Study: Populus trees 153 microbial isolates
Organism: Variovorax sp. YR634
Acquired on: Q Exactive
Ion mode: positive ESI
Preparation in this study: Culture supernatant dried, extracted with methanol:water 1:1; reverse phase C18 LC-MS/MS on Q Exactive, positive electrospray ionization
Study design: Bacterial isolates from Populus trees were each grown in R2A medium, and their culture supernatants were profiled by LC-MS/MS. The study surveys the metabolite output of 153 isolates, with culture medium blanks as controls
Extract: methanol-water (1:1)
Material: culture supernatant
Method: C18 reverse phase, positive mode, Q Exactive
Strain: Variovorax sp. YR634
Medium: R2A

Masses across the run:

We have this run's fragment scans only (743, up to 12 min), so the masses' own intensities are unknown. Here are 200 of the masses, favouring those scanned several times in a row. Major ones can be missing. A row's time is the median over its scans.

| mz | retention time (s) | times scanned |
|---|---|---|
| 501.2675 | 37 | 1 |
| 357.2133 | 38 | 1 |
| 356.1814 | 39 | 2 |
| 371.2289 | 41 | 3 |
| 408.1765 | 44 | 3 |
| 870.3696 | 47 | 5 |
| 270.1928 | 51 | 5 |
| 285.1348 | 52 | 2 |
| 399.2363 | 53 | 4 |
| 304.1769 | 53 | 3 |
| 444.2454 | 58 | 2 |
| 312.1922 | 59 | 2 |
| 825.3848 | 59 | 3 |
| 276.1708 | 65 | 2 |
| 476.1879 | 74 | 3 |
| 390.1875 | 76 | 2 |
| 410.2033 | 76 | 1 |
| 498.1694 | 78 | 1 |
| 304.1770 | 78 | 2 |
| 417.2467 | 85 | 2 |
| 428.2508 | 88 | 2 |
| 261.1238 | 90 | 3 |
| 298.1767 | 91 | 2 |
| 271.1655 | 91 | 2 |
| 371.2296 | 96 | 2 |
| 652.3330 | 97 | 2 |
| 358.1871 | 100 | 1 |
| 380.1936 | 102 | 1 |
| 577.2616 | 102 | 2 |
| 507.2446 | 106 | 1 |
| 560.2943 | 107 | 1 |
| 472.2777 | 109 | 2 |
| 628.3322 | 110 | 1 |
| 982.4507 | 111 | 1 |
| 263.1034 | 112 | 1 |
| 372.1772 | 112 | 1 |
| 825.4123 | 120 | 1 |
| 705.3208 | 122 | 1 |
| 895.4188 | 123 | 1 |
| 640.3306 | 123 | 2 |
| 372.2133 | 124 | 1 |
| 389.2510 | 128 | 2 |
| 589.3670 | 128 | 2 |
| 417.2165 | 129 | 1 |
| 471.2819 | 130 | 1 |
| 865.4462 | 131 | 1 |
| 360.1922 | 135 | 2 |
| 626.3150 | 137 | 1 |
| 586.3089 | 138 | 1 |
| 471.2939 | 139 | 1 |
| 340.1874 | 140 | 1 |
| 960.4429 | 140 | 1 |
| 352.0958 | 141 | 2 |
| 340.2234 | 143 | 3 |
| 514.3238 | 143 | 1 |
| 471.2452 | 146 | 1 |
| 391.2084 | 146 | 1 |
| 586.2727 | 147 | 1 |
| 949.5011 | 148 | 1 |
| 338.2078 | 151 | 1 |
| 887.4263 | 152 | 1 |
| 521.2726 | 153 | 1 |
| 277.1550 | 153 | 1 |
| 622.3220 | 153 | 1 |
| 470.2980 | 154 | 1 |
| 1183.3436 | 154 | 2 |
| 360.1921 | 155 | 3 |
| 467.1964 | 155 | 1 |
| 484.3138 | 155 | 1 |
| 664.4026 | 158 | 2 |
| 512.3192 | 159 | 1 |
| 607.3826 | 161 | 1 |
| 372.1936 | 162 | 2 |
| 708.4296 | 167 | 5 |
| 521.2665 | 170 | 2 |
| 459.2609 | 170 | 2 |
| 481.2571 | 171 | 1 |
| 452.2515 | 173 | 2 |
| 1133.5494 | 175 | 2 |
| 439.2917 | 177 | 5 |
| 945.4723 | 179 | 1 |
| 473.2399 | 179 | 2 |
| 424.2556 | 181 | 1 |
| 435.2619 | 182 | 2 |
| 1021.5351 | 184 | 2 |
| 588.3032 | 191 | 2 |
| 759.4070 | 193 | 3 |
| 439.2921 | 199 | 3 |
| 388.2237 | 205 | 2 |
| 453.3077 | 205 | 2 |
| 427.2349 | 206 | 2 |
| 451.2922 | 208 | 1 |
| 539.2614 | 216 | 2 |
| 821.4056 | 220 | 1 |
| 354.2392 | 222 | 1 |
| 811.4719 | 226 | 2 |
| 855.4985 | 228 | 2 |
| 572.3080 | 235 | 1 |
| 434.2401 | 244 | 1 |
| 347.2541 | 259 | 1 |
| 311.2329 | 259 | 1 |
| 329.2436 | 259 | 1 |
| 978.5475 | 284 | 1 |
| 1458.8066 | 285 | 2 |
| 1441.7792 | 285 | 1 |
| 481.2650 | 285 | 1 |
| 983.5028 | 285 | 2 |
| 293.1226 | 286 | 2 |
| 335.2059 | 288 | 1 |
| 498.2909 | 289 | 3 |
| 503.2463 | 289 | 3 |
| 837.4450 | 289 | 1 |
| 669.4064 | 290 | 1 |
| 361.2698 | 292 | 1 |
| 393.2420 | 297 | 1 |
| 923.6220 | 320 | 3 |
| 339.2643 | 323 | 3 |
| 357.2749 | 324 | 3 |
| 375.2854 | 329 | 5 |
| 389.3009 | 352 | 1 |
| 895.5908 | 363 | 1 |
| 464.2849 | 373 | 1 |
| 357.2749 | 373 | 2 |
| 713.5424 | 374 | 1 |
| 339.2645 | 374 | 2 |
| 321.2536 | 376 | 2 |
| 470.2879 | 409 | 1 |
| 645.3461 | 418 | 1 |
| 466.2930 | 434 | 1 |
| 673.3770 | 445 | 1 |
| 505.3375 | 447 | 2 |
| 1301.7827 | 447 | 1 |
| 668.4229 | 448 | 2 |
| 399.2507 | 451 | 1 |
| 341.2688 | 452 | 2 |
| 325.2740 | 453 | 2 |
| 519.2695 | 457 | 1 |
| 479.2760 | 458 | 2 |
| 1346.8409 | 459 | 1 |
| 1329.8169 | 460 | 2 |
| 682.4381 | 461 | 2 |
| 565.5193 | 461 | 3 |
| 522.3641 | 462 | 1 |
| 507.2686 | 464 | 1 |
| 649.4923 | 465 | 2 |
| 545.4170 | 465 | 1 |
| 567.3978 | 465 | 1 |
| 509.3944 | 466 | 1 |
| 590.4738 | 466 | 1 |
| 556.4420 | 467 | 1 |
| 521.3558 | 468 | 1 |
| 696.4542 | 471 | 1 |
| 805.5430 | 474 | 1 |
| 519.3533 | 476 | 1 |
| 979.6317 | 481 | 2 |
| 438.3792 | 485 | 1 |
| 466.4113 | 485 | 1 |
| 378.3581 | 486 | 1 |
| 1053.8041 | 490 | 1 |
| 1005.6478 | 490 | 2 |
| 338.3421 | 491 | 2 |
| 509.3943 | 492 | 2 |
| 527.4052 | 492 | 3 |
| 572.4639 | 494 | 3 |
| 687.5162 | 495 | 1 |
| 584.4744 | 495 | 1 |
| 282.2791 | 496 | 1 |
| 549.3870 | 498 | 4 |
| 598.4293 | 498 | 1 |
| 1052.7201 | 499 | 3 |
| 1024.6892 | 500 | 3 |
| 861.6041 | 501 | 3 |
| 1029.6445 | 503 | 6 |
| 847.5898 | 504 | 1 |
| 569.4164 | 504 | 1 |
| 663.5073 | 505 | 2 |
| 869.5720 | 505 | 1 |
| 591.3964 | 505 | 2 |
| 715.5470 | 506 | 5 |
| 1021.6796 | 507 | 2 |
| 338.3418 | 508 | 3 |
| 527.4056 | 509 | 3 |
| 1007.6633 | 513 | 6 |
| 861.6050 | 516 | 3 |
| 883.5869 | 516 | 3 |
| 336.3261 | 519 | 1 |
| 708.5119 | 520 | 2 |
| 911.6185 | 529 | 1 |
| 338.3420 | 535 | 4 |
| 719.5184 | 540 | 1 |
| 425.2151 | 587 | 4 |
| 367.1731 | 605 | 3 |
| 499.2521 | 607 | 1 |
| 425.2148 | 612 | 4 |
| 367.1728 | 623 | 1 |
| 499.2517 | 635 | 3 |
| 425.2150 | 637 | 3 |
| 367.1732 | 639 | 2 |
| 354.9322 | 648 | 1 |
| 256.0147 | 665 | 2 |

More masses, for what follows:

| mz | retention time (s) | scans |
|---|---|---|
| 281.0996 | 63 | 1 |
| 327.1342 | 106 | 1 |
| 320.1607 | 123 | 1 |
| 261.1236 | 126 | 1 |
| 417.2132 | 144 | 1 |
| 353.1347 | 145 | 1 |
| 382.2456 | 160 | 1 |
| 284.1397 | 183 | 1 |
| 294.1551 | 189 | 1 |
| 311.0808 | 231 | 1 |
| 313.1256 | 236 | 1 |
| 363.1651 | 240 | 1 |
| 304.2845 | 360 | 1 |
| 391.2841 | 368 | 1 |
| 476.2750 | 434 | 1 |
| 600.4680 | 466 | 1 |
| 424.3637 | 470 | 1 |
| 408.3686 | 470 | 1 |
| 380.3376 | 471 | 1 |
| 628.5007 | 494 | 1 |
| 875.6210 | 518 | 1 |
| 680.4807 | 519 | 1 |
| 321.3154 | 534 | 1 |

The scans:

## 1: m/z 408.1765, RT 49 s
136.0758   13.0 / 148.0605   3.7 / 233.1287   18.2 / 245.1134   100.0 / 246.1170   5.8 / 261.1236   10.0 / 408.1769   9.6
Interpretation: Likely Tyr-Pro-Glu, NC(Cc1ccc(O)cc1)C(=O)N1CCCC1C(=O)NC(CCC(=O)O)C(=O)O or a close isomer (C19H25N3O7, [M+H]+). Confidence 0.77. Class: Polypeptides.
Fragment ions:
  136.0758 = C8H10NO+
  233.1287 = C13H17N2O2+ loss of C6H9NO5
  245.1134 = C10H17N2O5+ loss of C9H9NO2
  261.1236 = C14H17N2O3+ loss of C5H9NO4
  408.1769 = C19H26N3O7+ (precursor)

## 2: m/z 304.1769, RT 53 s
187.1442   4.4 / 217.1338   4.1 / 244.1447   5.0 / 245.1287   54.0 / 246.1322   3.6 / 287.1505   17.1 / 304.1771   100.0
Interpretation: Tentatively N=C(N)NCCCC1NC(=O)C(Cc2ccccc2)NC1=O or a related isomer (C15H21N5O2, [M+H]+). Confidence 0.66. Class: Carboxylic acids and derivatives.
Fragment ions:
  187.1442 = C9H19N2O2+ loss of C6H3N3
  217.1338 = C13H17N2O+ loss of C2H5N3O
  244.1447 = C14H18N3O+ loss of CH4N2O
  245.1287 = C14H17N2O2+ loss of CH5N3
  287.1505 = C15H19N4O2+ loss of NH3
  304.1771 = C15H22N5O2+ (precursor)

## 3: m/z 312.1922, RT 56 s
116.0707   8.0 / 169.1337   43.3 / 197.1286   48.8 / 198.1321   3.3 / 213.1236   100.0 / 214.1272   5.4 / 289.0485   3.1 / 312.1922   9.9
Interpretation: Tentatively Val-pro-pro, CC(C)C(N)C(=O)N1CCCC1C(=O)N1CCCC1C(=O)O or a related isomer (C15H25N3O4, [M+H]+). Confidence 0.65. Class: Polypeptides.
Fragment ions:
  116.0707 = C5H10NO2+ loss of C10H16N2O2
  169.1337 = C9H17N2O+ loss of C6H9NO3
  197.1286 = C10H17N2O2+ loss of C5H9NO2
  213.1236 = C10H17N2O3+ loss of C5H9NO
  312.1922 = C15H26N3O4+ (precursor)

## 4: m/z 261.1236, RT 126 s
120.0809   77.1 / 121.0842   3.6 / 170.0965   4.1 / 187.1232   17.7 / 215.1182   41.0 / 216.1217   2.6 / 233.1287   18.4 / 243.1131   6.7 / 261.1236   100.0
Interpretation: Likely cyclo(-L-Phe-D-6-Hyp), O=C1C(Cc2ccccc2)N=C(O)C2(O)CCCN12 or a close isomer (C14H16N2O3, [M+H]+). Confidence 0.72. Class: Carboxylic acids and derivatives.
Fragment ions:
  120.0809 = C8H10N+ loss of C6H7NO3
  170.0965 = C12H12N+ loss of C2H5NO3
  187.1232 = C12H15N2+ loss of C2H2O3
  215.1182 = C13H15N2O+ loss of CH2O2
  233.1287 = C13H17N2O2+ loss of CO
  243.1131 = C14H15N2O2+ loss of H2O
  261.1236 = C14H17N2O3+ (precursor)

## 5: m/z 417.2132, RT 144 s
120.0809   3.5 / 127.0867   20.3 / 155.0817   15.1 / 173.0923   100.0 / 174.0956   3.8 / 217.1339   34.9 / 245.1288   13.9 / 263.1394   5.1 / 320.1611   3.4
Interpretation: Tentatively O=C(O)CNC(=O)C1CCCN1C(=O)C(Cc1ccccc1)NC(=O)C1CCCN1 or a related isomer (C21H28N4O5, [M+H]+). Confidence 0.53.
Fragment ions:
  127.0867 = C6H11N2O+
  155.0817 = C7H11N2O2+
  173.0923 = C7H13N2O3+
  217.1339 = C13H17N2O+
  245.1288 = C14H17N2O2+ loss of C7H12N2O3
  263.1394 = C14H19N2O3+ loss of C7H10N2O2

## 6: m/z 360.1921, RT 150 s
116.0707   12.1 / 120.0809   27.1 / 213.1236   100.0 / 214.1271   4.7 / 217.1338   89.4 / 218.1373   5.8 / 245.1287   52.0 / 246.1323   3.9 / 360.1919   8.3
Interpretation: Likely Phe-Pro-Pro, NC(Cc1ccccc1)C(=O)N1CCCC1C(=O)N1CCCC1C(=O)O or a close isomer (C19H25N3O4, [M+H]+). Confidence 0.74.
Fragment ions:
  116.0707 = C5H10NO2+
  120.0809 = C8H10N+
  213.1236 = C10H17N2O3+ loss of C9H9NO
  217.1338 = C13H17N2O+ loss of C6H9NO3
  245.1287 = C14H17N2O2+ loss of C5H9NO2
  360.1919 = C19H26N3O4+ (precursor)

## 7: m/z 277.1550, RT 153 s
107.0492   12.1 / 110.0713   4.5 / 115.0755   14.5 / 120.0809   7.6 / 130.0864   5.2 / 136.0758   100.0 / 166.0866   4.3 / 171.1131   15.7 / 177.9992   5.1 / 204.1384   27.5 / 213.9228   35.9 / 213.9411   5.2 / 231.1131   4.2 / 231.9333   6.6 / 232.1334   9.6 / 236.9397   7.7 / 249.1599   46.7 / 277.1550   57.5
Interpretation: Likely Cyclo(Tyr-Leu), CC(C)CC1NC(=O)C(Cc2ccc(O)cc2)NC1=O or a close isomer (C15H20N2O3, [M+H]+). Confidence 0.76. Class: Carboxylic acids and derivatives.
Fragment ions:
  107.0492 = C7H7O+ loss of C8H14N2O2
  115.0755 = C6H11O2+ loss of C9H10N2O
  120.0809 = C8H10N+ loss of C7H11NO3
  130.0864 = C6H12NO2+ loss of C9H9NO
  136.0758 = C8H10NO+ loss of C7H11NO2
  166.0866 = C9H12NO2+ loss of C6H9NO
  171.1131 = C8H15N2O2+ loss of C7H6O
  204.1384 = C13H18NO+ loss of C2H3NO2
  231.1131 = C13H15N2O2+ loss of C2H6O
  232.1334 = C14H18NO2+ loss of CH3NO
  249.1599 = C14H21N2O2+ loss of CO
  277.1550 = C15H21N2O3+ (precursor)
Possible structures for C15H20N2O3 [M+H]+ (probability):
  Cyclo(Tyr-Leu), CC(C)CC1NC(=O)C(Cc2ccc(O)cc2)NC1=O, p=0.50
  CCC(C)C1NC(=O)C(Cc2ccc(O)cc2)NC1=O, p=0.15
  none of these, p=0.35

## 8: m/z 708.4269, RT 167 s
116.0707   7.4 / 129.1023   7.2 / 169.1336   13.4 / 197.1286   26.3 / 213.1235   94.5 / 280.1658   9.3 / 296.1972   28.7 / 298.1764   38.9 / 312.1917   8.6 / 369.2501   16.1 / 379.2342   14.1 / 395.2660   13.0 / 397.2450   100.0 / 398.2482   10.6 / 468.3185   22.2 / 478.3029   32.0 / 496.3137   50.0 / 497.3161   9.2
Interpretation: Likely CC(C)C(NC(=O)C(NC(=O)C1CCCN1C(=O)C(N)C(C)O)C(C)C)C(=O)NC(C(=O)N1CCCC1C(=O)N1CCCC1C(=O)O)C(C)C or a close isomer (C34H57N7O9, [M+H]+). Confidence 0.80.
Fragment ions:
  116.0707 = C5H10NO2+
  129.1023 = C6H13N2O+
  169.1336 = C9H17N2O+
  197.1286 = C10H17N2O2+
  213.1235 = C10H17N2O3+
  280.1658 = C14H22N3O3+
  296.1972 = C15H26N3O3+
  298.1764 = C14H24N3O4+
  312.1917 = C15H26N3O4+
  395.2660 = C20H35N4O4+
  496.3137 = C24H42N5O6+

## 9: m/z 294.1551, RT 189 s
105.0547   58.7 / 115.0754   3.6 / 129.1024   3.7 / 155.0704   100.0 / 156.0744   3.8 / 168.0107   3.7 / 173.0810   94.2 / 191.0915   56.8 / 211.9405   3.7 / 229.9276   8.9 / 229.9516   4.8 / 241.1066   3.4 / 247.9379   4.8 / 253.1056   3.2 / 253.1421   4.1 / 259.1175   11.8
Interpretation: Tentatively 3R-[3R-(3R-Hydroxybutyryloxy)-butyryloxy)buteric acid, CC(O)CC(=O)OC(C)CC(=O)OC(C)CC(=O)O or a related isomer (C12H20O7, [M+NH4]+). Confidence 0.52.
Fragment ions:
  105.0547 = C4H9O3+ loss of C8H15NO4
  155.0704 = C8H11O3+
  173.0810 = C8H13O4+ loss of C4H11NO3
  191.0915 = C8H15O5+ loss of C4H9NO2
  259.1175 = C12H19O6+ loss of H2O + NH3
Possible structures for C12H20O7 [M+NH4]+ (probability):
  3R-[3R-(3R-Hydroxybutyryloxy)-butyryloxy)buteric acid, CC(O)CC(=O)OC(C)CC(=O)OC(C)CC(=O)O, p=0.43
  2-[3-(4-hydroxybutanoyloxy)butanoyloxy]butanoic acid, CCC(OC(=O)CC(C)OC(=O)CCCO)C(=O)O, p=0.05
  none of these, p=0.52

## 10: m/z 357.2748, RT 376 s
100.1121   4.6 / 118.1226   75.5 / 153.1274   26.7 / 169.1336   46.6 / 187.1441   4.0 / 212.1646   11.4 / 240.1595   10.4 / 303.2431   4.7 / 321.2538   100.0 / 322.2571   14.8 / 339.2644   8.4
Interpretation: [M+H]+ of C19H36N2O4; best candidate, uncertain: CCCCCCCC=CC(=O)NC(CO)C(=O)NC(CO)CC(C)C. Confidence 0.63.
Fragment ions:
  100.1121 = C6H14N+
  118.1226 = C6H16NO+
  153.1274 = C10H17O+
  169.1336 = C9H17N2O+ loss of C10H20O3
  187.1441 = C9H19N2O2+ loss of C10H18O2
  212.1646 = C12H22NO2+ loss of C7H15NO2
  240.1595 = C13H22NO3+ loss of C6H15NO
  303.2431 = C19H31N2O+ loss of 3 H2O
  321.2538 = C19H33N2O2+ loss of 2 H2O
  339.2644 = C19H35N2O3+ loss of H2O
Possible structures for C19H36N2O4 [M+H]+ (probability):
  CCCCCCCC=CC(=O)NC(CO)C(=O)NC(CO)CC(C)C, p=0.63
  none of these, p=0.37

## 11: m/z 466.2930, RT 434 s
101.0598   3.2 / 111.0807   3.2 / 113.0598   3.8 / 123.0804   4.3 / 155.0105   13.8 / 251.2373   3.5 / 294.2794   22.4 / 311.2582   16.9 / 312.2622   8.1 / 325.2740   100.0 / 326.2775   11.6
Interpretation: LPE 17:1, C22H44NO7P, [M+H]+; lysophosphatidylethanolamine by its class-specific fragments. Double-bond position and branching are not determined.
Fragment ions:
  123.0804 = C8H11O+
  155.0105 = C3H8O5P+
  294.2794 = C19H36NO+ loss of C3H9O6P
  311.2582 = C19H35O3+ loss of C3H10NO4P
  325.2740 = C20H37O3+ loss of C2H8NO4P

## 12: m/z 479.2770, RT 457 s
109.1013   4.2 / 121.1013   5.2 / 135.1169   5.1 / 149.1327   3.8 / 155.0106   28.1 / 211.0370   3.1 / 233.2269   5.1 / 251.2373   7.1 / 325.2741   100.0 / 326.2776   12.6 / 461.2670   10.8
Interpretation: A weak lead: LPG 17:1, C23H45O9P, [M+H-H2O]+. Confidence 0.56.
Fragment ions:
  109.1013 = C8H13+
  121.1013 = C9H13+
  135.1169 = C10H15+
  155.0106 = C3H8O5P+
  233.2269 = C17H29+
  251.2373 = C17H31O+
  325.2741 = C20H37O3+ loss of C3H7O5P
  461.2670 = C23H42O7P+ loss of H2O

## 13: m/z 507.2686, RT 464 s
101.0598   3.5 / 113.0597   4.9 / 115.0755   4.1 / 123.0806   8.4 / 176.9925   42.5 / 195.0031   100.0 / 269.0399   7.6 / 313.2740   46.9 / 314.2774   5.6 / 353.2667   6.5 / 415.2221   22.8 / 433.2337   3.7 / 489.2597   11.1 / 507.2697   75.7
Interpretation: Lipid LPG 16:0 (C22H45O9P, [M+Na]+); chains and positions are not fixed. Confidence 0.90.
Fragment ions:
  113.0597 = C6H9O2+
  115.0755 = C6H11O2+
  123.0806 = C8H11O+
  176.9925 = C3H7NaO5P+
  195.0031 = C3H9NaO6P+
  313.2740 = C19H37O3+ loss of C3H8NaO6P
  353.2667 = C19H38NaO4+ loss of C3H7O5P
  415.2221 = C19H37NaO6P+ loss of C3H8O3
  489.2597 = C22H43NaO8P+ loss of H2O
  507.2697 = C22H45NaO9P+ (precursor)

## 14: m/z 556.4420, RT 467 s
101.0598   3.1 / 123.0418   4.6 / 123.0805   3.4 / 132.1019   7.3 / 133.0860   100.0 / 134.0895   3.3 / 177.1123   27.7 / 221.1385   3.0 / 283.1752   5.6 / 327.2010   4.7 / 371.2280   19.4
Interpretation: Tentatively Octaethylene glycol monododecyl ether, CCCCCCCCCCCCOCCOCCOCCOCCOCCOCCOCCOCCO or a related isomer (C28H58O9, [M+NH4]+). Confidence 0.67.
Fragment ions:
  133.0860 = C6H13O3+
  177.1123 = C8H17O4+
  283.1752 = C12H27O7+
  327.2010 = C14H31O8+
  371.2280 = C16H35O9+ loss of C12H27N

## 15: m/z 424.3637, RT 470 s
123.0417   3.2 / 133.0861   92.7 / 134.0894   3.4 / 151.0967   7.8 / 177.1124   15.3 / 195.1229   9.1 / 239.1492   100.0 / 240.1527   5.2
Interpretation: Likely Laureth-5, CCCCCCCCCCCCOCCOCCOCCOCCOCCO or a close isomer (C22H46O6, [M+NH4]+). Confidence 0.79.
Fragment ions:
  151.0967 = C6H15O4+
  195.1229 = C8H19O5+
  239.1492 = C10H23O6+ loss of C12H27N
Possible structures for C22H46O6 [M+NH4]+ (probability):
  Laureth-5, CCCCCCCCCCCCOCCOCCOCCOCCOCCO, p=0.44
  CCCCCCCCCCC(C)OCCOCCOCCOCCOCCO, p=0.17
  CCCCCCCCCC(CC)OCCOCCOCCOCCOCCO, p=0.04
  CCCCCCCC(CCCC)OCCOCCOCCOCCOCCO, p=0.03
  none of these, p=0.32

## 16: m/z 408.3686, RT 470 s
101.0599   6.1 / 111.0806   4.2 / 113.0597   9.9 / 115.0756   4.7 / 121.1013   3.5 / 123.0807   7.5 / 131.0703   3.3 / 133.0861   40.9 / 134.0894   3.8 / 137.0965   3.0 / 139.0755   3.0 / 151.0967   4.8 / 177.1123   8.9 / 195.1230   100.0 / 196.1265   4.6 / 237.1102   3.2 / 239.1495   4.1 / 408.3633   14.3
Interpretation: Tentatively 2-[2-[2-(2-tetradecoxyethoxy)ethoxy]ethoxy]ethanol, CCCCCCCCCCCCCCOCCOCCOCCOCCO or a related isomer (C22H46O5, [M+NH4]+). Confidence 0.69.
Fragment ions:
  101.0599 = C5H9O2+
  111.0806 = C7H11O+
  113.0597 = C6H9O2+
  115.0756 = C6H11O2+
  123.0807 = C8H11O+
  151.0967 = C6H15O4+
  195.1230 = C8H19O5+

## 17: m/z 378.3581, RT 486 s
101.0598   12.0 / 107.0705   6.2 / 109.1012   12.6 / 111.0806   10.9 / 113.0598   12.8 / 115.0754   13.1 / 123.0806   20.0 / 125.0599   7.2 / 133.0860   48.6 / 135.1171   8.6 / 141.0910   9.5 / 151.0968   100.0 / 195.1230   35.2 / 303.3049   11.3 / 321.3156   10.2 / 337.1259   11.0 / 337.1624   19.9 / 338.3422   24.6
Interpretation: Tentatively 2-[2-(2-pentadecoxyethoxy)ethoxy]ethanol, CCCCCCCCCCCCCCCOCCOCCOCCO or a related isomer (C21H44O4, [M+NH4]+). Confidence 0.53.
Fragment ions:
  101.0598 = C5H9O2+
  107.0705 = C4H11O3+
  109.1012 = C8H13+
  111.0806 = C7H11O+
  113.0598 = C6H9O2+
  115.0754 = C6H11O2+
  123.0806 = C8H11O+
  135.1171 = C10H15+
  141.0910 = C8H13O2+
  151.0968 = C6H15O4+

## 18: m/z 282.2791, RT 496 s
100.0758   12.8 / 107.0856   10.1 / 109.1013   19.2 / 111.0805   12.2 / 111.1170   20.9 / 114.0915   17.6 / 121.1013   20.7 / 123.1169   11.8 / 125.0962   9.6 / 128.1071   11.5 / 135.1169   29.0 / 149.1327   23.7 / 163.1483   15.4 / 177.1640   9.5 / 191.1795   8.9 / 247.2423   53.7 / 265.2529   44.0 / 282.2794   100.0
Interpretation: A weak lead: FA 18:1 amide, C18H35NO, [M+H]+. Confidence 0.53.
Fragment ions:
  100.0758 = C5H10NO+ loss of C13H26
  107.0856 = C8H11+
  109.1013 = C8H13+ loss of C10H23NO
  111.0805 = C7H11O+ loss of C11H25N
  111.1170 = C8H15+ loss of C10H21NO
  114.0915 = C6H12NO+ loss of C12H24
  121.1013 = C9H13+
  123.1169 = C9H15+ loss of C9H21NO
  125.0962 = C8H13O+ loss of C10H23N
  128.1071 = C7H14NO+ loss of C11H22
  135.1169 = C10H15+
  149.1327 = C11H17+
  247.2423 = C18H31+ loss of H2O + NH3
  265.2529 = C18H33O+ loss of NH3
  282.2794 = C18H36NO+ (precursor)

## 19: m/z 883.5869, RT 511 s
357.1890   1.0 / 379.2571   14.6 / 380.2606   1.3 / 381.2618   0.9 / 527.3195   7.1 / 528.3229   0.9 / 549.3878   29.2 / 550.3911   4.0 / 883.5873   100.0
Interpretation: Tentatively CCCCCCCC(CC(=O)NC(CO)C(=O)NC(CO)CC(C)C)OC(=O)CC(CCCCCCC)OC(=O)CC(CCCCCCC)OC1OC(C)C(O)C(O)C1O or a related isomer (C45H84N2O13, [M+Na]+). Confidence 0.51.
Fragment ions:
  379.2571 = C19H36N2NaO4+
  549.3878 = C29H54N2NaO6+
  883.5873 = C45H84N2NaO13+ (precursor)
Possible structures for C45H84N2O13 [M+Na]+ (probability):
  CCCCCCCC(CC(=O)NC(CO)C(=O)NC(CO)CC(C)C)OC(=O)CC(CCCCCCC)OC(=O)CC(CCCCCCC)OC1OC(C)C(O)C(O)C1O, p=0.26
  none of these, p=0.74

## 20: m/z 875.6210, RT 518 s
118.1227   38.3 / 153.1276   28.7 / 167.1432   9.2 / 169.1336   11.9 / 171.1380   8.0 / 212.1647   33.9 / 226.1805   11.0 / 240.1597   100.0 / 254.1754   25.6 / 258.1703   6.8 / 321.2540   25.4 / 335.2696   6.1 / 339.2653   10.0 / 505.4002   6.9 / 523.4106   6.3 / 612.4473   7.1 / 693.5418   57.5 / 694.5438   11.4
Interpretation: Tentatively CCCCCCCC(COC1OC(C)C(O)C(O)C1O)CC(=O)OC(CCCCCCC)CC(=O)OC(CCCCCCC)CC(=O)NC(CO)C(=O)NC(CO)CC(C)C or a related isomer (C46H86N2O13, [M+H]+). Confidence 0.50.
Fragment ions:
  118.1227 = C6H16NO+
  153.1276 = C10H17O+
  167.1432 = C11H19O+
  169.1336 = C9H17N2O+
  171.1380 = C10H19O2+
  212.1647 = C12H22NO2+
  226.1805 = C13H24NO2+
  240.1597 = C13H22NO3+
  254.1754 = C14H24NO3+
  258.1703 = C13H24NO4+
  321.2540 = C19H33N2O2+
  335.2696 = C20H35N2O2+
  339.2653 = C19H35N2O3+
  505.4002 = C30H53N2O4+
  523.4106 = C30H55N2O5+
  612.4473 = C34H62NO8+
  693.5418 = C40H73N2O7+ loss of C6H14O6

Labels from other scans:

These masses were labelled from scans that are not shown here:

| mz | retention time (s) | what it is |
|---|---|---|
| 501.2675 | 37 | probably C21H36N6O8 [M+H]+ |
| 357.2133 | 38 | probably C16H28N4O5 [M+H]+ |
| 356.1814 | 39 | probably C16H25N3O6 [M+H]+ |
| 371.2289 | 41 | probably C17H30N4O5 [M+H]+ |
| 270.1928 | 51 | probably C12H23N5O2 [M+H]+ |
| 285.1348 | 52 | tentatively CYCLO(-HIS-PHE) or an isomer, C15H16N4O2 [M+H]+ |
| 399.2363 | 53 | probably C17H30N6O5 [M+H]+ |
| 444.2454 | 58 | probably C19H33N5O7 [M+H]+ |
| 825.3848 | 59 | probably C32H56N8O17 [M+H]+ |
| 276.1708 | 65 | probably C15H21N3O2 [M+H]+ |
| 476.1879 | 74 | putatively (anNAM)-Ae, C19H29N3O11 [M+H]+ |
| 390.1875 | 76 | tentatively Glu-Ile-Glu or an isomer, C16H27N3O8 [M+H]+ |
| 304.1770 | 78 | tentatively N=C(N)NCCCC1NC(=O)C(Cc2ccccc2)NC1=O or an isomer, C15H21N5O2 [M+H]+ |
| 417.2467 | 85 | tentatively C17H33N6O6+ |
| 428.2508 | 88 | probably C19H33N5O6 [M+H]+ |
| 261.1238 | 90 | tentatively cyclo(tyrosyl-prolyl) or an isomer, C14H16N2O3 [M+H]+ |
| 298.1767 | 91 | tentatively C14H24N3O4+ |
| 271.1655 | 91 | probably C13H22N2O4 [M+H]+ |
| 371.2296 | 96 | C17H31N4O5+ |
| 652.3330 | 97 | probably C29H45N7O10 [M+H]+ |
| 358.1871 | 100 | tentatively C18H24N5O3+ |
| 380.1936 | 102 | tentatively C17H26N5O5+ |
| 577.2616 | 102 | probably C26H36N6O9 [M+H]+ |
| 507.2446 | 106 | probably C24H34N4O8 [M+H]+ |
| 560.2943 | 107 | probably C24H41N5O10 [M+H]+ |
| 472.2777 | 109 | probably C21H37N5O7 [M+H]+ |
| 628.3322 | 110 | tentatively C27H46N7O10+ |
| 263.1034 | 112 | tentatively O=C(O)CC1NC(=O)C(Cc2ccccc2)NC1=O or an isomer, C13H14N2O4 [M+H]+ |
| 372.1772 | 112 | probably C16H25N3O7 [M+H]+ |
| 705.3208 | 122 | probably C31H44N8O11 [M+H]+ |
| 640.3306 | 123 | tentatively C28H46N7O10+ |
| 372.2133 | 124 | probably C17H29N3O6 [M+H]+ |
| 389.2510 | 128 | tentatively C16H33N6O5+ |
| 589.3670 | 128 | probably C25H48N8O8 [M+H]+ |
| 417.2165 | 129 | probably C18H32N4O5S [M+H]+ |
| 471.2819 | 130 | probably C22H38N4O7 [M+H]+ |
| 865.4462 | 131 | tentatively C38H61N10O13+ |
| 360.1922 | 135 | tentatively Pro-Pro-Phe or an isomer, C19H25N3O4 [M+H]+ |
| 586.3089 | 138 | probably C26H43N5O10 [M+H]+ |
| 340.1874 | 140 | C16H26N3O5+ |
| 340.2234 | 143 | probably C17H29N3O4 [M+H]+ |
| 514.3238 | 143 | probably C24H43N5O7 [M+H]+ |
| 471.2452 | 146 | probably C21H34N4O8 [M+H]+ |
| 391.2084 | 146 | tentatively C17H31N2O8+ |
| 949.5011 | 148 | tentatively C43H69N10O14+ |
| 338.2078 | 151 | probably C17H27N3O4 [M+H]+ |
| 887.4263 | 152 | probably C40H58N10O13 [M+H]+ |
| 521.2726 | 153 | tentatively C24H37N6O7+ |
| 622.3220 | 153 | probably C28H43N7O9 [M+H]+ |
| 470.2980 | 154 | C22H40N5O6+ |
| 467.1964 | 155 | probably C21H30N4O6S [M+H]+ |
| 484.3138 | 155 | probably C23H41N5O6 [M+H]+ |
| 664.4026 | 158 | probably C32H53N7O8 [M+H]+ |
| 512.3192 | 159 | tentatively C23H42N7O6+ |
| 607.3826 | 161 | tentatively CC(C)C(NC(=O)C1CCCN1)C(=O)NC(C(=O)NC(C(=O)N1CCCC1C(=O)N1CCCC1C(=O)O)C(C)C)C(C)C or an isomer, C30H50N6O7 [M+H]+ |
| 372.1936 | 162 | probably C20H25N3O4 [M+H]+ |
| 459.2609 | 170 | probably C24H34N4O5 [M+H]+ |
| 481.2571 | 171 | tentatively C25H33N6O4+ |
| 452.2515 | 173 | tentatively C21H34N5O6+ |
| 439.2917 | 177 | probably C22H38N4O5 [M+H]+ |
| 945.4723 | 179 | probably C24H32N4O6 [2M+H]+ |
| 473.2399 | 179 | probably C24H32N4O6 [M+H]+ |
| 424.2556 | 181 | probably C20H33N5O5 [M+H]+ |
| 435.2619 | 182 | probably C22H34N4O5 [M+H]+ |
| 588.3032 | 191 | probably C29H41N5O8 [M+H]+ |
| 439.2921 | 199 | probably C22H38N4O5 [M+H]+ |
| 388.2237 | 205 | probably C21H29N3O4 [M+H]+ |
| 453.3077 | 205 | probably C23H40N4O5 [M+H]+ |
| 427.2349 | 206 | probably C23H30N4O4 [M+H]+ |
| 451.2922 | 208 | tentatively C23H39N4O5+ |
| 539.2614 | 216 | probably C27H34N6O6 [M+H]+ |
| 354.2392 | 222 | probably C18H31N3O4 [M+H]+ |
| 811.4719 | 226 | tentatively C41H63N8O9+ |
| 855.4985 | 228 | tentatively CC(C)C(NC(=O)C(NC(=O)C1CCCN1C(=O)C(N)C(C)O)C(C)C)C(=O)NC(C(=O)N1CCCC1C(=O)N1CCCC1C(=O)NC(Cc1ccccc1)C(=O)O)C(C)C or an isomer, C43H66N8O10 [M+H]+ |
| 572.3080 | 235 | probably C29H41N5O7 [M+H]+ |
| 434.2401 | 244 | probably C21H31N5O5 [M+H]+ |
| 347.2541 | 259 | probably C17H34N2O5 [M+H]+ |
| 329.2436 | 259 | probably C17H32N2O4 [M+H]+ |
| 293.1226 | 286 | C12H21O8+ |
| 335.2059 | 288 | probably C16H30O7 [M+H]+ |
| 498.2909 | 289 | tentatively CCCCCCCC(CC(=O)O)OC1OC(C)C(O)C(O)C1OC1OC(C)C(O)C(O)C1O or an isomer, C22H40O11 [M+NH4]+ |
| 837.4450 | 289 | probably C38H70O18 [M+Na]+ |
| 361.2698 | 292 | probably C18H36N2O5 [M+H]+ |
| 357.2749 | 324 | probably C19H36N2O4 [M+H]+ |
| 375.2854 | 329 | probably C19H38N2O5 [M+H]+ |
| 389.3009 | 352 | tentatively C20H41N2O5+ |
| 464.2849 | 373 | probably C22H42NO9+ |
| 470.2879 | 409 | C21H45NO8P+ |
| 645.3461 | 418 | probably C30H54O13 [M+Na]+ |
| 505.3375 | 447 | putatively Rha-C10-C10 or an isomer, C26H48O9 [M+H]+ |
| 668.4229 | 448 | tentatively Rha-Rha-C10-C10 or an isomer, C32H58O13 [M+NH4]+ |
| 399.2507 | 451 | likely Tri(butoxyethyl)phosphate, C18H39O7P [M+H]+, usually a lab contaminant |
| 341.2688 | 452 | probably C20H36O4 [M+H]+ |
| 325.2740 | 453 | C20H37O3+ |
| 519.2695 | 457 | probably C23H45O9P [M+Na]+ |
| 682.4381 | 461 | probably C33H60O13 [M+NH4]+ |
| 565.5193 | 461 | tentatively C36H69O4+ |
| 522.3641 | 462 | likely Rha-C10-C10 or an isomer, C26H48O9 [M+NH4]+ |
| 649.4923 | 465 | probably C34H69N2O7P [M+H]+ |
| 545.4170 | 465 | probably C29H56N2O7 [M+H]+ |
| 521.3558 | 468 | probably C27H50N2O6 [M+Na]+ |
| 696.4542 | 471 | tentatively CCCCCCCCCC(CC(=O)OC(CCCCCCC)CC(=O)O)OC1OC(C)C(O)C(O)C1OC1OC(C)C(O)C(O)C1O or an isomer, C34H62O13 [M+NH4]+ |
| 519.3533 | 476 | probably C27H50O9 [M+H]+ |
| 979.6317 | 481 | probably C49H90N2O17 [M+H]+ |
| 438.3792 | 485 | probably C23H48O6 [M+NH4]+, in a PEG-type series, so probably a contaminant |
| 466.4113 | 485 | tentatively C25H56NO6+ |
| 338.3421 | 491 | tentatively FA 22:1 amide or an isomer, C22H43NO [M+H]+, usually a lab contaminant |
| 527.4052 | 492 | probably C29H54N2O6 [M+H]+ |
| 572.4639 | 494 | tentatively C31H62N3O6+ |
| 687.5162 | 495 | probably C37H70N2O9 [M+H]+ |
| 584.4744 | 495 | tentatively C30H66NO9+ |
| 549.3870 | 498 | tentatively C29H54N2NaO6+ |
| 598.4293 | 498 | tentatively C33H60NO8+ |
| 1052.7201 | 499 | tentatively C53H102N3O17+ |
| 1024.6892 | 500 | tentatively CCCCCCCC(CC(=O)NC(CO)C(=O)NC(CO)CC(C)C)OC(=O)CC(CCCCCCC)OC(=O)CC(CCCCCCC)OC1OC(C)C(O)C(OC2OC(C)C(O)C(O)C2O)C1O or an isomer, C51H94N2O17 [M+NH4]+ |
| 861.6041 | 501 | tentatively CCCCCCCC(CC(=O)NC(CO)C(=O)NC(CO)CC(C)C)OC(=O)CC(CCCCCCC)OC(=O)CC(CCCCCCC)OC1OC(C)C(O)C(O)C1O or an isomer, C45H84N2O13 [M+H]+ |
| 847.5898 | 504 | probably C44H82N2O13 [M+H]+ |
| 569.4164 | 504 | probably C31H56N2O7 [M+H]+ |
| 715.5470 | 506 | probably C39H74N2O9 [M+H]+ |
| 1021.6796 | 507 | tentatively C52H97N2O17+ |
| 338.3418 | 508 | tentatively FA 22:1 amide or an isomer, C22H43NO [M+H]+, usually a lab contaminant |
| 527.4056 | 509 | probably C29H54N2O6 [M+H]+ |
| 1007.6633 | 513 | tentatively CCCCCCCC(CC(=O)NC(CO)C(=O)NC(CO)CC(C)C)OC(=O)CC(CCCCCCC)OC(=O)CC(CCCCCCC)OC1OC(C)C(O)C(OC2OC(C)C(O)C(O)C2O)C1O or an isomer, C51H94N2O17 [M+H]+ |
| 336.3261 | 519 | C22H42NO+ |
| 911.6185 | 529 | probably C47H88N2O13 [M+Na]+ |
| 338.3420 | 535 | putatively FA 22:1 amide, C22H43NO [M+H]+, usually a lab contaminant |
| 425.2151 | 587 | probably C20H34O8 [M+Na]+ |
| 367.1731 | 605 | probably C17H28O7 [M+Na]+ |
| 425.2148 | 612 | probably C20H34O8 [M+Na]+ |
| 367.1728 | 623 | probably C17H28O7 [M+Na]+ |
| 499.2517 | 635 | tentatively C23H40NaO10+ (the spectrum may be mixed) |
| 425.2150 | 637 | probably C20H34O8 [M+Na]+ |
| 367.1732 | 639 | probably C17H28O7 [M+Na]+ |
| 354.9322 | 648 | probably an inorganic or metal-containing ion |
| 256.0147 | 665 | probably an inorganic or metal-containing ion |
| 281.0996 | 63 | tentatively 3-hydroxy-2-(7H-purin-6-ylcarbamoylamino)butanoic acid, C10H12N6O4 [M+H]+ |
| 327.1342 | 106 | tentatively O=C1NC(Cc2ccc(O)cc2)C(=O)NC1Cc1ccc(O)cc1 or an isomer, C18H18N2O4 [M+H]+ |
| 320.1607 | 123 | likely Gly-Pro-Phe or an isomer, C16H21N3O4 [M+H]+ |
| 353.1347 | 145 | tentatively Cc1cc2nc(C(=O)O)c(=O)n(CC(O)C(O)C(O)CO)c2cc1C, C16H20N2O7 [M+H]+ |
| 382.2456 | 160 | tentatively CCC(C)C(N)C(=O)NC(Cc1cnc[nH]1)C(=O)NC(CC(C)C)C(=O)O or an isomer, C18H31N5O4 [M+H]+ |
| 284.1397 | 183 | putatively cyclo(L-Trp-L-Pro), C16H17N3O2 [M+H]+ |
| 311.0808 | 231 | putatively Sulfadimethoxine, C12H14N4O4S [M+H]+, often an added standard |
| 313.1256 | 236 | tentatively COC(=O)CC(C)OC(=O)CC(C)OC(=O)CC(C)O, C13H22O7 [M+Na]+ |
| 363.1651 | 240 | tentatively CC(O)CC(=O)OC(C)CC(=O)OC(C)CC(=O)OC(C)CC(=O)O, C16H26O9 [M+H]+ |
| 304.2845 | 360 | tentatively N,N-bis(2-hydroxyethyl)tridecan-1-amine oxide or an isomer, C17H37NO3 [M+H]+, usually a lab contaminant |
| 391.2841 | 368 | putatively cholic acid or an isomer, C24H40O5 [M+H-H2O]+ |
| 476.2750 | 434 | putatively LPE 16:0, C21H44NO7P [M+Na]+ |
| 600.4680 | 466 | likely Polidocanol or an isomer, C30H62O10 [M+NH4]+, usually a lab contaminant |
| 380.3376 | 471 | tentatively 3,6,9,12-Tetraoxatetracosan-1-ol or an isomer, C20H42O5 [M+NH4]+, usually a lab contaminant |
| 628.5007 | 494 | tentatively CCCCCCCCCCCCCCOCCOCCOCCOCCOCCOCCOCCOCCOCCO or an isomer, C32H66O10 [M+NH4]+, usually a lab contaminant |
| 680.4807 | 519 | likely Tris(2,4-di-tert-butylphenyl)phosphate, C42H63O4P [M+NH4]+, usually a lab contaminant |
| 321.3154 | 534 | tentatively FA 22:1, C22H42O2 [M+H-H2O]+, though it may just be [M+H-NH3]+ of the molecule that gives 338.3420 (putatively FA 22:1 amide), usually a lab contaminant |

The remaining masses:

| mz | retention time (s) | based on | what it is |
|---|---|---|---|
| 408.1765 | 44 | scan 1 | likely Tyr-Pro-Glu or an isomer, C19H25N3O7 [M+H]+ |
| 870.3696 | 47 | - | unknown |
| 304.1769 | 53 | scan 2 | tentatively N=C(N)NCCCC1NC(=O)C(Cc2ccccc2)NC1=O or an isomer, C15H21N5O2 [M+H]+ |
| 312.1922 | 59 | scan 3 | tentatively Val-pro-pro or an isomer, C15H25N3O4 [M+H]+ |
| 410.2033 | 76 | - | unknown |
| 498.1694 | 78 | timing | probably [M+Na]+ of the molecule that gives 476.1879 (putatively (anNAM)-Ae) |
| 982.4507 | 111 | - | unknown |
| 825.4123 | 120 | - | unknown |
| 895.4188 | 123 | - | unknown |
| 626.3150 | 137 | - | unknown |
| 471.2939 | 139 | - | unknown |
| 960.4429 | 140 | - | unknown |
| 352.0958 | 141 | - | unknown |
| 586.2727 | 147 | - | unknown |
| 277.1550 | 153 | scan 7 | likely Cyclo(Tyr-Leu) or an isomer, C15H20N2O3 [M+H]+ |
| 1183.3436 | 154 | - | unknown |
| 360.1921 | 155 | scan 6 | likely Phe-Pro-Pro or an isomer, C19H25N3O4 [M+H]+ |
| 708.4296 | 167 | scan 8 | likely CC(C)C(NC(=O)C(NC(=O)C1CCCN1C(=O)C(N)C(C)O)C(C)C)C(=O)NC(C(=O)N1CCCC1C(=O)N1CCCC1C(=O)O)C(C)C or an isomer, C34H57N7O9 [M+H]+ |
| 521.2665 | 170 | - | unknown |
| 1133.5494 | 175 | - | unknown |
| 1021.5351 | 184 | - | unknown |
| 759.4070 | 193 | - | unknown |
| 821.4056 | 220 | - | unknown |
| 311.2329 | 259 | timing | probably [M+H-2H2O]+ of the molecule that gives 347.2541 (C17H34N2O5) |
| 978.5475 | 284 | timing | probably [2M+NH4]+ of the molecule that gives 498.2909 (C22H40O11) |
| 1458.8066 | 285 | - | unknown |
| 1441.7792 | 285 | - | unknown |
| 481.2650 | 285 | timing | probably [M+H]+ of the molecule that gives 498.2909 (C22H40O11) |
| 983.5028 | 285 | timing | probably [2M+Na]+ of the molecule that gives 498.2909 (C22H40O11) |
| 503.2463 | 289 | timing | probably [M+Na]+ of the molecule that gives 498.2909 (C22H40O11) |
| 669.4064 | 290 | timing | probably [2M+H]+ of the molecule that gives 335.2059 (C16H30O7) |
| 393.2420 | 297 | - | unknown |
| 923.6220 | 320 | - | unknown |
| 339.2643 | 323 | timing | probably [M+H-H2O]+ of the molecule that gives 357.2749 (C19H36N2O4) |
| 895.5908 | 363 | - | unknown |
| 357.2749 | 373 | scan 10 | tentatively CCCCCCCC=CC(=O)NC(CO)C(=O)NC(CO)CC(C)C, C19H36N2O4 [M+H]+ |
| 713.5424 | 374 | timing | probably [2M+H]+ of the molecule that gives 357.2749 (tentatively CCCCCCCC=CC(=O)NC(CO)C(=O)NC(CO)CC(C)C) |
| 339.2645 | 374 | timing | probably [M+H-H2O]+ of the molecule that gives 357.2749 (tentatively CCCCCCCC=CC(=O)NC(CO)C(=O)NC(CO)CC(C)C) |
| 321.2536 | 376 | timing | probably [M+H-2H2O]+ of the molecule that gives 357.2749 (tentatively CCCCCCCC=CC(=O)NC(CO)C(=O)NC(CO)CC(C)C) |
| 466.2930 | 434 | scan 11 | LPE 17:1, C22H44NO7P [M+H]+ |
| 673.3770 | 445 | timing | probably [M+Na]+ of the molecule that gives 668.4229 (tentatively Rha-Rha-C10-C10 or an isomer) |
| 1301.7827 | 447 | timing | probably [2M+H]+ of the molecule that gives 668.4229 (tentatively Rha-Rha-C10-C10 or an isomer) |
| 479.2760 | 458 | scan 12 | tentatively LPG 17:1, C23H45O9P [M+H-H2O]+ |
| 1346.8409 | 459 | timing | probably [2M+NH4]+ of the molecule that gives 682.4381 (C33H60O13) |
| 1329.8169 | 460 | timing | probably [2M+H]+ of the molecule that gives 682.4381 (C33H60O13) |
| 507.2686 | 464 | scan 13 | LPG 16:0, C22H45O9P [M+Na]+ |
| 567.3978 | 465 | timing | probably [M+Na]+ of the molecule that gives 545.4170 (C29H56N2O7) |
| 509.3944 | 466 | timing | probably [M+H-2H2O]+ of the molecule that gives 545.4170 (C29H56N2O7) |
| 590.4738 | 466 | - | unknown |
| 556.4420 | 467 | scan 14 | tentatively Octaethylene glycol monododecyl ether or an isomer, C28H58O9 [M+NH4]+, usually a lab contaminant |
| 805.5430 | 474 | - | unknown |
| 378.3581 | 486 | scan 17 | tentatively 2-[2-(2-pentadecoxyethoxy)ethoxy]ethanol or an isomer, C21H44O4 [M+NH4]+, usually a lab contaminant |
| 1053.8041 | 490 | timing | probably [2M+H]+ of the molecule that gives 527.4052 (C29H54N2O6) |
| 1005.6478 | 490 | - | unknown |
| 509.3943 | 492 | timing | probably [M+H-H2O]+ of the molecule that gives 527.4052 (C29H54N2O6) |
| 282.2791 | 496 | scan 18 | tentatively FA 18:1 amide, C18H35NO [M+H]+, usually a lab contaminant |
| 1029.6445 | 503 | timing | probably [M+Na]+ of the molecule that gives 1024.6892 (C51H94N2O17) |
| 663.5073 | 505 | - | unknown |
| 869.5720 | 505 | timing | probably [M+Na]+ of the molecule that gives 847.5898 (C44H82N2O13) |
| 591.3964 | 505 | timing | probably [M+Na]+ of the molecule that gives 569.4164 (C31H56N2O7) |
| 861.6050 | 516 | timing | probably [M+H]+ of the molecule that gives 883.5869 (C45H84N2O13) |
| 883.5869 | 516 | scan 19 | tentatively CCCCCCCC(CC(=O)NC(CO)C(=O)NC(CO)CC(C)C)OC(=O)CC(CCCCCCC)OC(=O)CC(CCCCCCC)OC1OC(C)C(O)C(O)C1O or an isomer, C45H84N2O13 [M+Na]+ |
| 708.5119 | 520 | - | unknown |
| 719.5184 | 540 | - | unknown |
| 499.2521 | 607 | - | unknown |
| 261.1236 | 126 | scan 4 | likely cyclo(-L-Phe-D-6-Hyp) or an isomer, C14H16N2O3 [M+H]+ |
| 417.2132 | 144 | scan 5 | tentatively O=C(O)CNC(=O)C1CCCN1C(=O)C(Cc1ccccc1)NC(=O)C1CCCN1 or an isomer, C21H28N4O5 [M+H]+ |
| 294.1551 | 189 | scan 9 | tentatively 3R-[3R-(3R-Hydroxybutyryloxy)-butyryloxy)buteric acid or an isomer, C12H20O7 [M+NH4]+ |
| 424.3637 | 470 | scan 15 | likely Laureth-5 or an isomer, C22H46O6 [M+NH4]+, usually a lab contaminant |
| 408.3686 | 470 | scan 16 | tentatively 2-[2-[2-(2-tetradecoxyethoxy)ethoxy]ethoxy]ethanol or an isomer, C22H46O5 [M+NH4]+, usually a lab contaminant |
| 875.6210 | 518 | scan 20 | tentatively CCCCCCCC(COC1OC(C)C(O)C(O)C1O)CC(=O)OC(CCCCCCC)CC(=O)OC(CCCCCCC)CC(=O)NC(CO)C(=O)NC(CO)CC(C)C or an isomer, C46H86N2O13 [M+H]+ |

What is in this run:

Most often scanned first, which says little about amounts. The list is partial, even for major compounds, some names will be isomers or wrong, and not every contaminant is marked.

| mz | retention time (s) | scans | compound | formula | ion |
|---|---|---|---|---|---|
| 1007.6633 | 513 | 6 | tentatively CCCCCCCC(CC(=O)NC(CO)C(=O)NC(CO)CC(C)C)OC(=O)CC(CCCCCCC)OC(=O)CC(CCCCCCC)OC1OC(C)C(O)C(OC2OC(C)C(O)C(O)C2O)C1O or an isomer | C51H94N2O17 | [M+H]+ |
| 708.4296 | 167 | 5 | likely CC(C)C(NC(=O)C(NC(=O)C1CCCN1C(=O)C(N)C(C)O)C(C)C)C(=O)NC(C(=O)N1CCCC1C(=O)N1CCCC1C(=O)O)C(C)C or an isomer | C34H57N7O9 | [M+H]+ |
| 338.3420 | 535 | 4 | putatively FA 22:1 amide, usually a lab contaminant | C22H43NO | [M+H]+ |
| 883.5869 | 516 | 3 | tentatively CCCCCCCC(CC(=O)NC(CO)C(=O)NC(CO)CC(C)C)OC(=O)CC(CCCCCCC)OC(=O)CC(CCCCCCC)OC1OC(C)C(O)C(O)C1O or an isomer | C45H84N2O13 | [M+Na]+ |
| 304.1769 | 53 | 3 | tentatively N=C(N)NCCCC1NC(=O)C(Cc2ccccc2)NC1=O or an isomer | C15H21N5O2 | [M+H]+ |
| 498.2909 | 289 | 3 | tentatively CCCCCCCC(CC(=O)O)OC1OC(C)C(O)C(O)C1OC1OC(C)C(O)C(O)C1O or an isomer | C22H40O11 | [M+NH4]+ |
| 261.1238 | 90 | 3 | tentatively cyclo(tyrosyl-prolyl) or an isomer | C14H16N2O3 | [M+H]+ |
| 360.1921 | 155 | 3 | likely Phe-Pro-Pro or an isomer | C19H25N3O4 | [M+H]+ |
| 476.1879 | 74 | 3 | putatively (anNAM)-Ae | C19H29N3O11 | [M+H]+ |
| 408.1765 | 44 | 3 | likely Tyr-Pro-Glu or an isomer | C19H25N3O7 | [M+H]+ |
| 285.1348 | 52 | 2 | tentatively CYCLO(-HIS-PHE) or an isomer | C15H16N4O2 | [M+H]+ |
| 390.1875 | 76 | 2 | tentatively Glu-Ile-Glu or an isomer | C16H27N3O8 | [M+H]+ |
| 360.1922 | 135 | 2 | tentatively Pro-Pro-Phe or an isomer | C19H25N3O4 | [M+H]+ |
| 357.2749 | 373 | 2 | tentatively CCCCCCCC=CC(=O)NC(CO)C(=O)NC(CO)CC(C)C | C19H36N2O4 | [M+H]+ |
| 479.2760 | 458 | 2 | tentatively LPG 17:1 | C23H45O9P | [M+H-H2O]+ |
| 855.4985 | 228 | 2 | tentatively CC(C)C(NC(=O)C(NC(=O)C1CCCN1C(=O)C(N)C(C)O)C(C)C)C(=O)NC(C(=O)N1CCCC1C(=O)N1CCCC1C(=O)NC(Cc1ccccc1)C(=O)O)C(C)C or an isomer | C43H66N8O10 | [M+H]+ |
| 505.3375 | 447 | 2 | putatively Rha-C10-C10 or an isomer | C26H48O9 | [M+H]+ |
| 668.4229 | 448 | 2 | tentatively Rha-Rha-C10-C10 or an isomer | C32H58O13 | [M+NH4]+ |
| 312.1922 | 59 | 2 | tentatively Val-pro-pro or an isomer | C15H25N3O4 | [M+H]+ |
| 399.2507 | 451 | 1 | likely Tri(butoxyethyl)phosphate, usually a lab contaminant | C18H39O7P | [M+H]+ |
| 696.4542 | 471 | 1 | tentatively CCCCCCCCCC(CC(=O)OC(CCCCCCC)CC(=O)O)OC1OC(C)C(O)C(O)C1OC1OC(C)C(O)C(O)C1O or an isomer | C34H62O13 | [M+NH4]+ |
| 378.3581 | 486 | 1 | tentatively 2-[2-(2-pentadecoxyethoxy)ethoxy]ethanol or an isomer, usually a lab contaminant | C21H44O4 | [M+NH4]+ |
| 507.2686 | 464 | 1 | LPG 16:0 | C22H45O9P | [M+Na]+ |
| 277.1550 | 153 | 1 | likely Cyclo(Tyr-Leu) or an isomer | C15H20N2O3 | [M+H]+ |
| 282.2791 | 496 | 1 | tentatively FA 18:1 amide, usually a lab contaminant | C18H35NO | [M+H]+ |
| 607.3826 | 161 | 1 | tentatively CC(C)C(NC(=O)C1CCCN1)C(=O)NC(C(=O)NC(C(=O)N1CCCC1C(=O)N1CCCC1C(=O)O)C(C)C)C(C)C or an isomer | C30H50N6O7 | [M+H]+ |
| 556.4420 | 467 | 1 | tentatively Octaethylene glycol monododecyl ether or an isomer, usually a lab contaminant | C28H58O9 | [M+NH4]+ |
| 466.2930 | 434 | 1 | LPE 17:1 | C22H44NO7P | [M+H]+ |
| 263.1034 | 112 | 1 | tentatively O=C(O)CC1NC(=O)C(Cc2ccccc2)NC1=O or an isomer | C13H14N2O4 | [M+H]+ |
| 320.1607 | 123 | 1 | likely Gly-Pro-Phe or an isomer | C16H21N3O4 | [M+H]+ |
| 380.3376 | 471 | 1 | tentatively 3,6,9,12-Tetraoxatetracosan-1-ol or an isomer, usually a lab contaminant | C20H42O5 | [M+NH4]+ |
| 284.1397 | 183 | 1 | putatively cyclo(L-Trp-L-Pro) | C16H17N3O2 | [M+H]+ |
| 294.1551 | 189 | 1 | tentatively 3R-[3R-(3R-Hydroxybutyryloxy)-butyryloxy)buteric acid or an isomer | C12H20O7 | [M+NH4]+ |
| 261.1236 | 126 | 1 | likely cyclo(-L-Phe-D-6-Hyp) or an isomer | C14H16N2O3 | [M+H]+ |
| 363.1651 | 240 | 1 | tentatively CC(O)CC(=O)OC(C)CC(=O)OC(C)CC(=O)OC(C)CC(=O)O | C16H26O9 | [M+H]+ |
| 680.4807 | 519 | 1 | likely Tris(2,4-di-tert-butylphenyl)phosphate, usually a lab contaminant | C42H63O4P | [M+NH4]+ |
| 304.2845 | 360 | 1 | tentatively N,N-bis(2-hydroxyethyl)tridecan-1-amine oxide or an isomer, usually a lab contaminant | C17H37NO3 | [M+H]+ |
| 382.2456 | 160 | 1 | tentatively CCC(C)C(N)C(=O)NC(Cc1cnc[nH]1)C(=O)NC(CC(C)C)C(=O)O or an isomer | C18H31N5O4 | [M+H]+ |
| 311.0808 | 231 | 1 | putatively Sulfadimethoxine, often an added standard | C12H14N4O4S | [M+H]+ |
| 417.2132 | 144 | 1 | tentatively O=C(O)CNC(=O)C1CCCN1C(=O)C(Cc1ccccc1)NC(=O)C1CCCN1 or an isomer | C21H28N4O5 | [M+H]+ |
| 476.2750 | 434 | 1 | putatively LPE 16:0 | C21H44NO7P | [M+Na]+ |
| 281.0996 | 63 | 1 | tentatively 3-hydroxy-2-(7H-purin-6-ylcarbamoylamino)butanoic acid | C10H12N6O4 | [M+H]+ |
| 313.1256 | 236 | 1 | tentatively COC(=O)CC(C)OC(=O)CC(C)OC(=O)CC(C)O | C13H22O7 | [M+Na]+ |
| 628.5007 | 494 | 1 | tentatively CCCCCCCCCCCCCCOCCOCCOCCOCCOCCOCCOCCOCCOCCO or an isomer, usually a lab contaminant | C32H66O10 | [M+NH4]+ |
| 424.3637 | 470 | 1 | likely Laureth-5 or an isomer, usually a lab contaminant | C22H46O6 | [M+NH4]+ |
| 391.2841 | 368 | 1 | putatively cholic acid or an isomer | C24H40O5 | [M+H-H2O]+ |
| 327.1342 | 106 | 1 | tentatively O=C1NC(Cc2ccc(O)cc2)C(=O)NC1Cc1ccc(O)cc1 or an isomer | C18H18N2O4 | [M+H]+ |
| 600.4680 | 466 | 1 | likely Polidocanol or an isomer, usually a lab contaminant | C30H62O10 | [M+NH4]+ |
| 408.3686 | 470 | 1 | tentatively 2-[2-[2-(2-tetradecoxyethoxy)ethoxy]ethoxy]ethanol or an isomer, usually a lab contaminant | C22H46O5 | [M+NH4]+ |
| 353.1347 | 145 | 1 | tentatively Cc1cc2nc(C(=O)O)c(=O)n(CC(O)C(O)C(O)CO)c2cc1C | C16H20N2O7 | [M+H]+ |
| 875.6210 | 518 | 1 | tentatively CCCCCCCC(COC1OC(C)C(O)C(O)C1O)CC(=O)OC(CCCCCCC)CC(=O)OC(CCCCCCC)CC(=O)NC(CO)C(=O)NC(CO)CC(C)C or an isomer | C46H86N2O13 | [M+H]+ |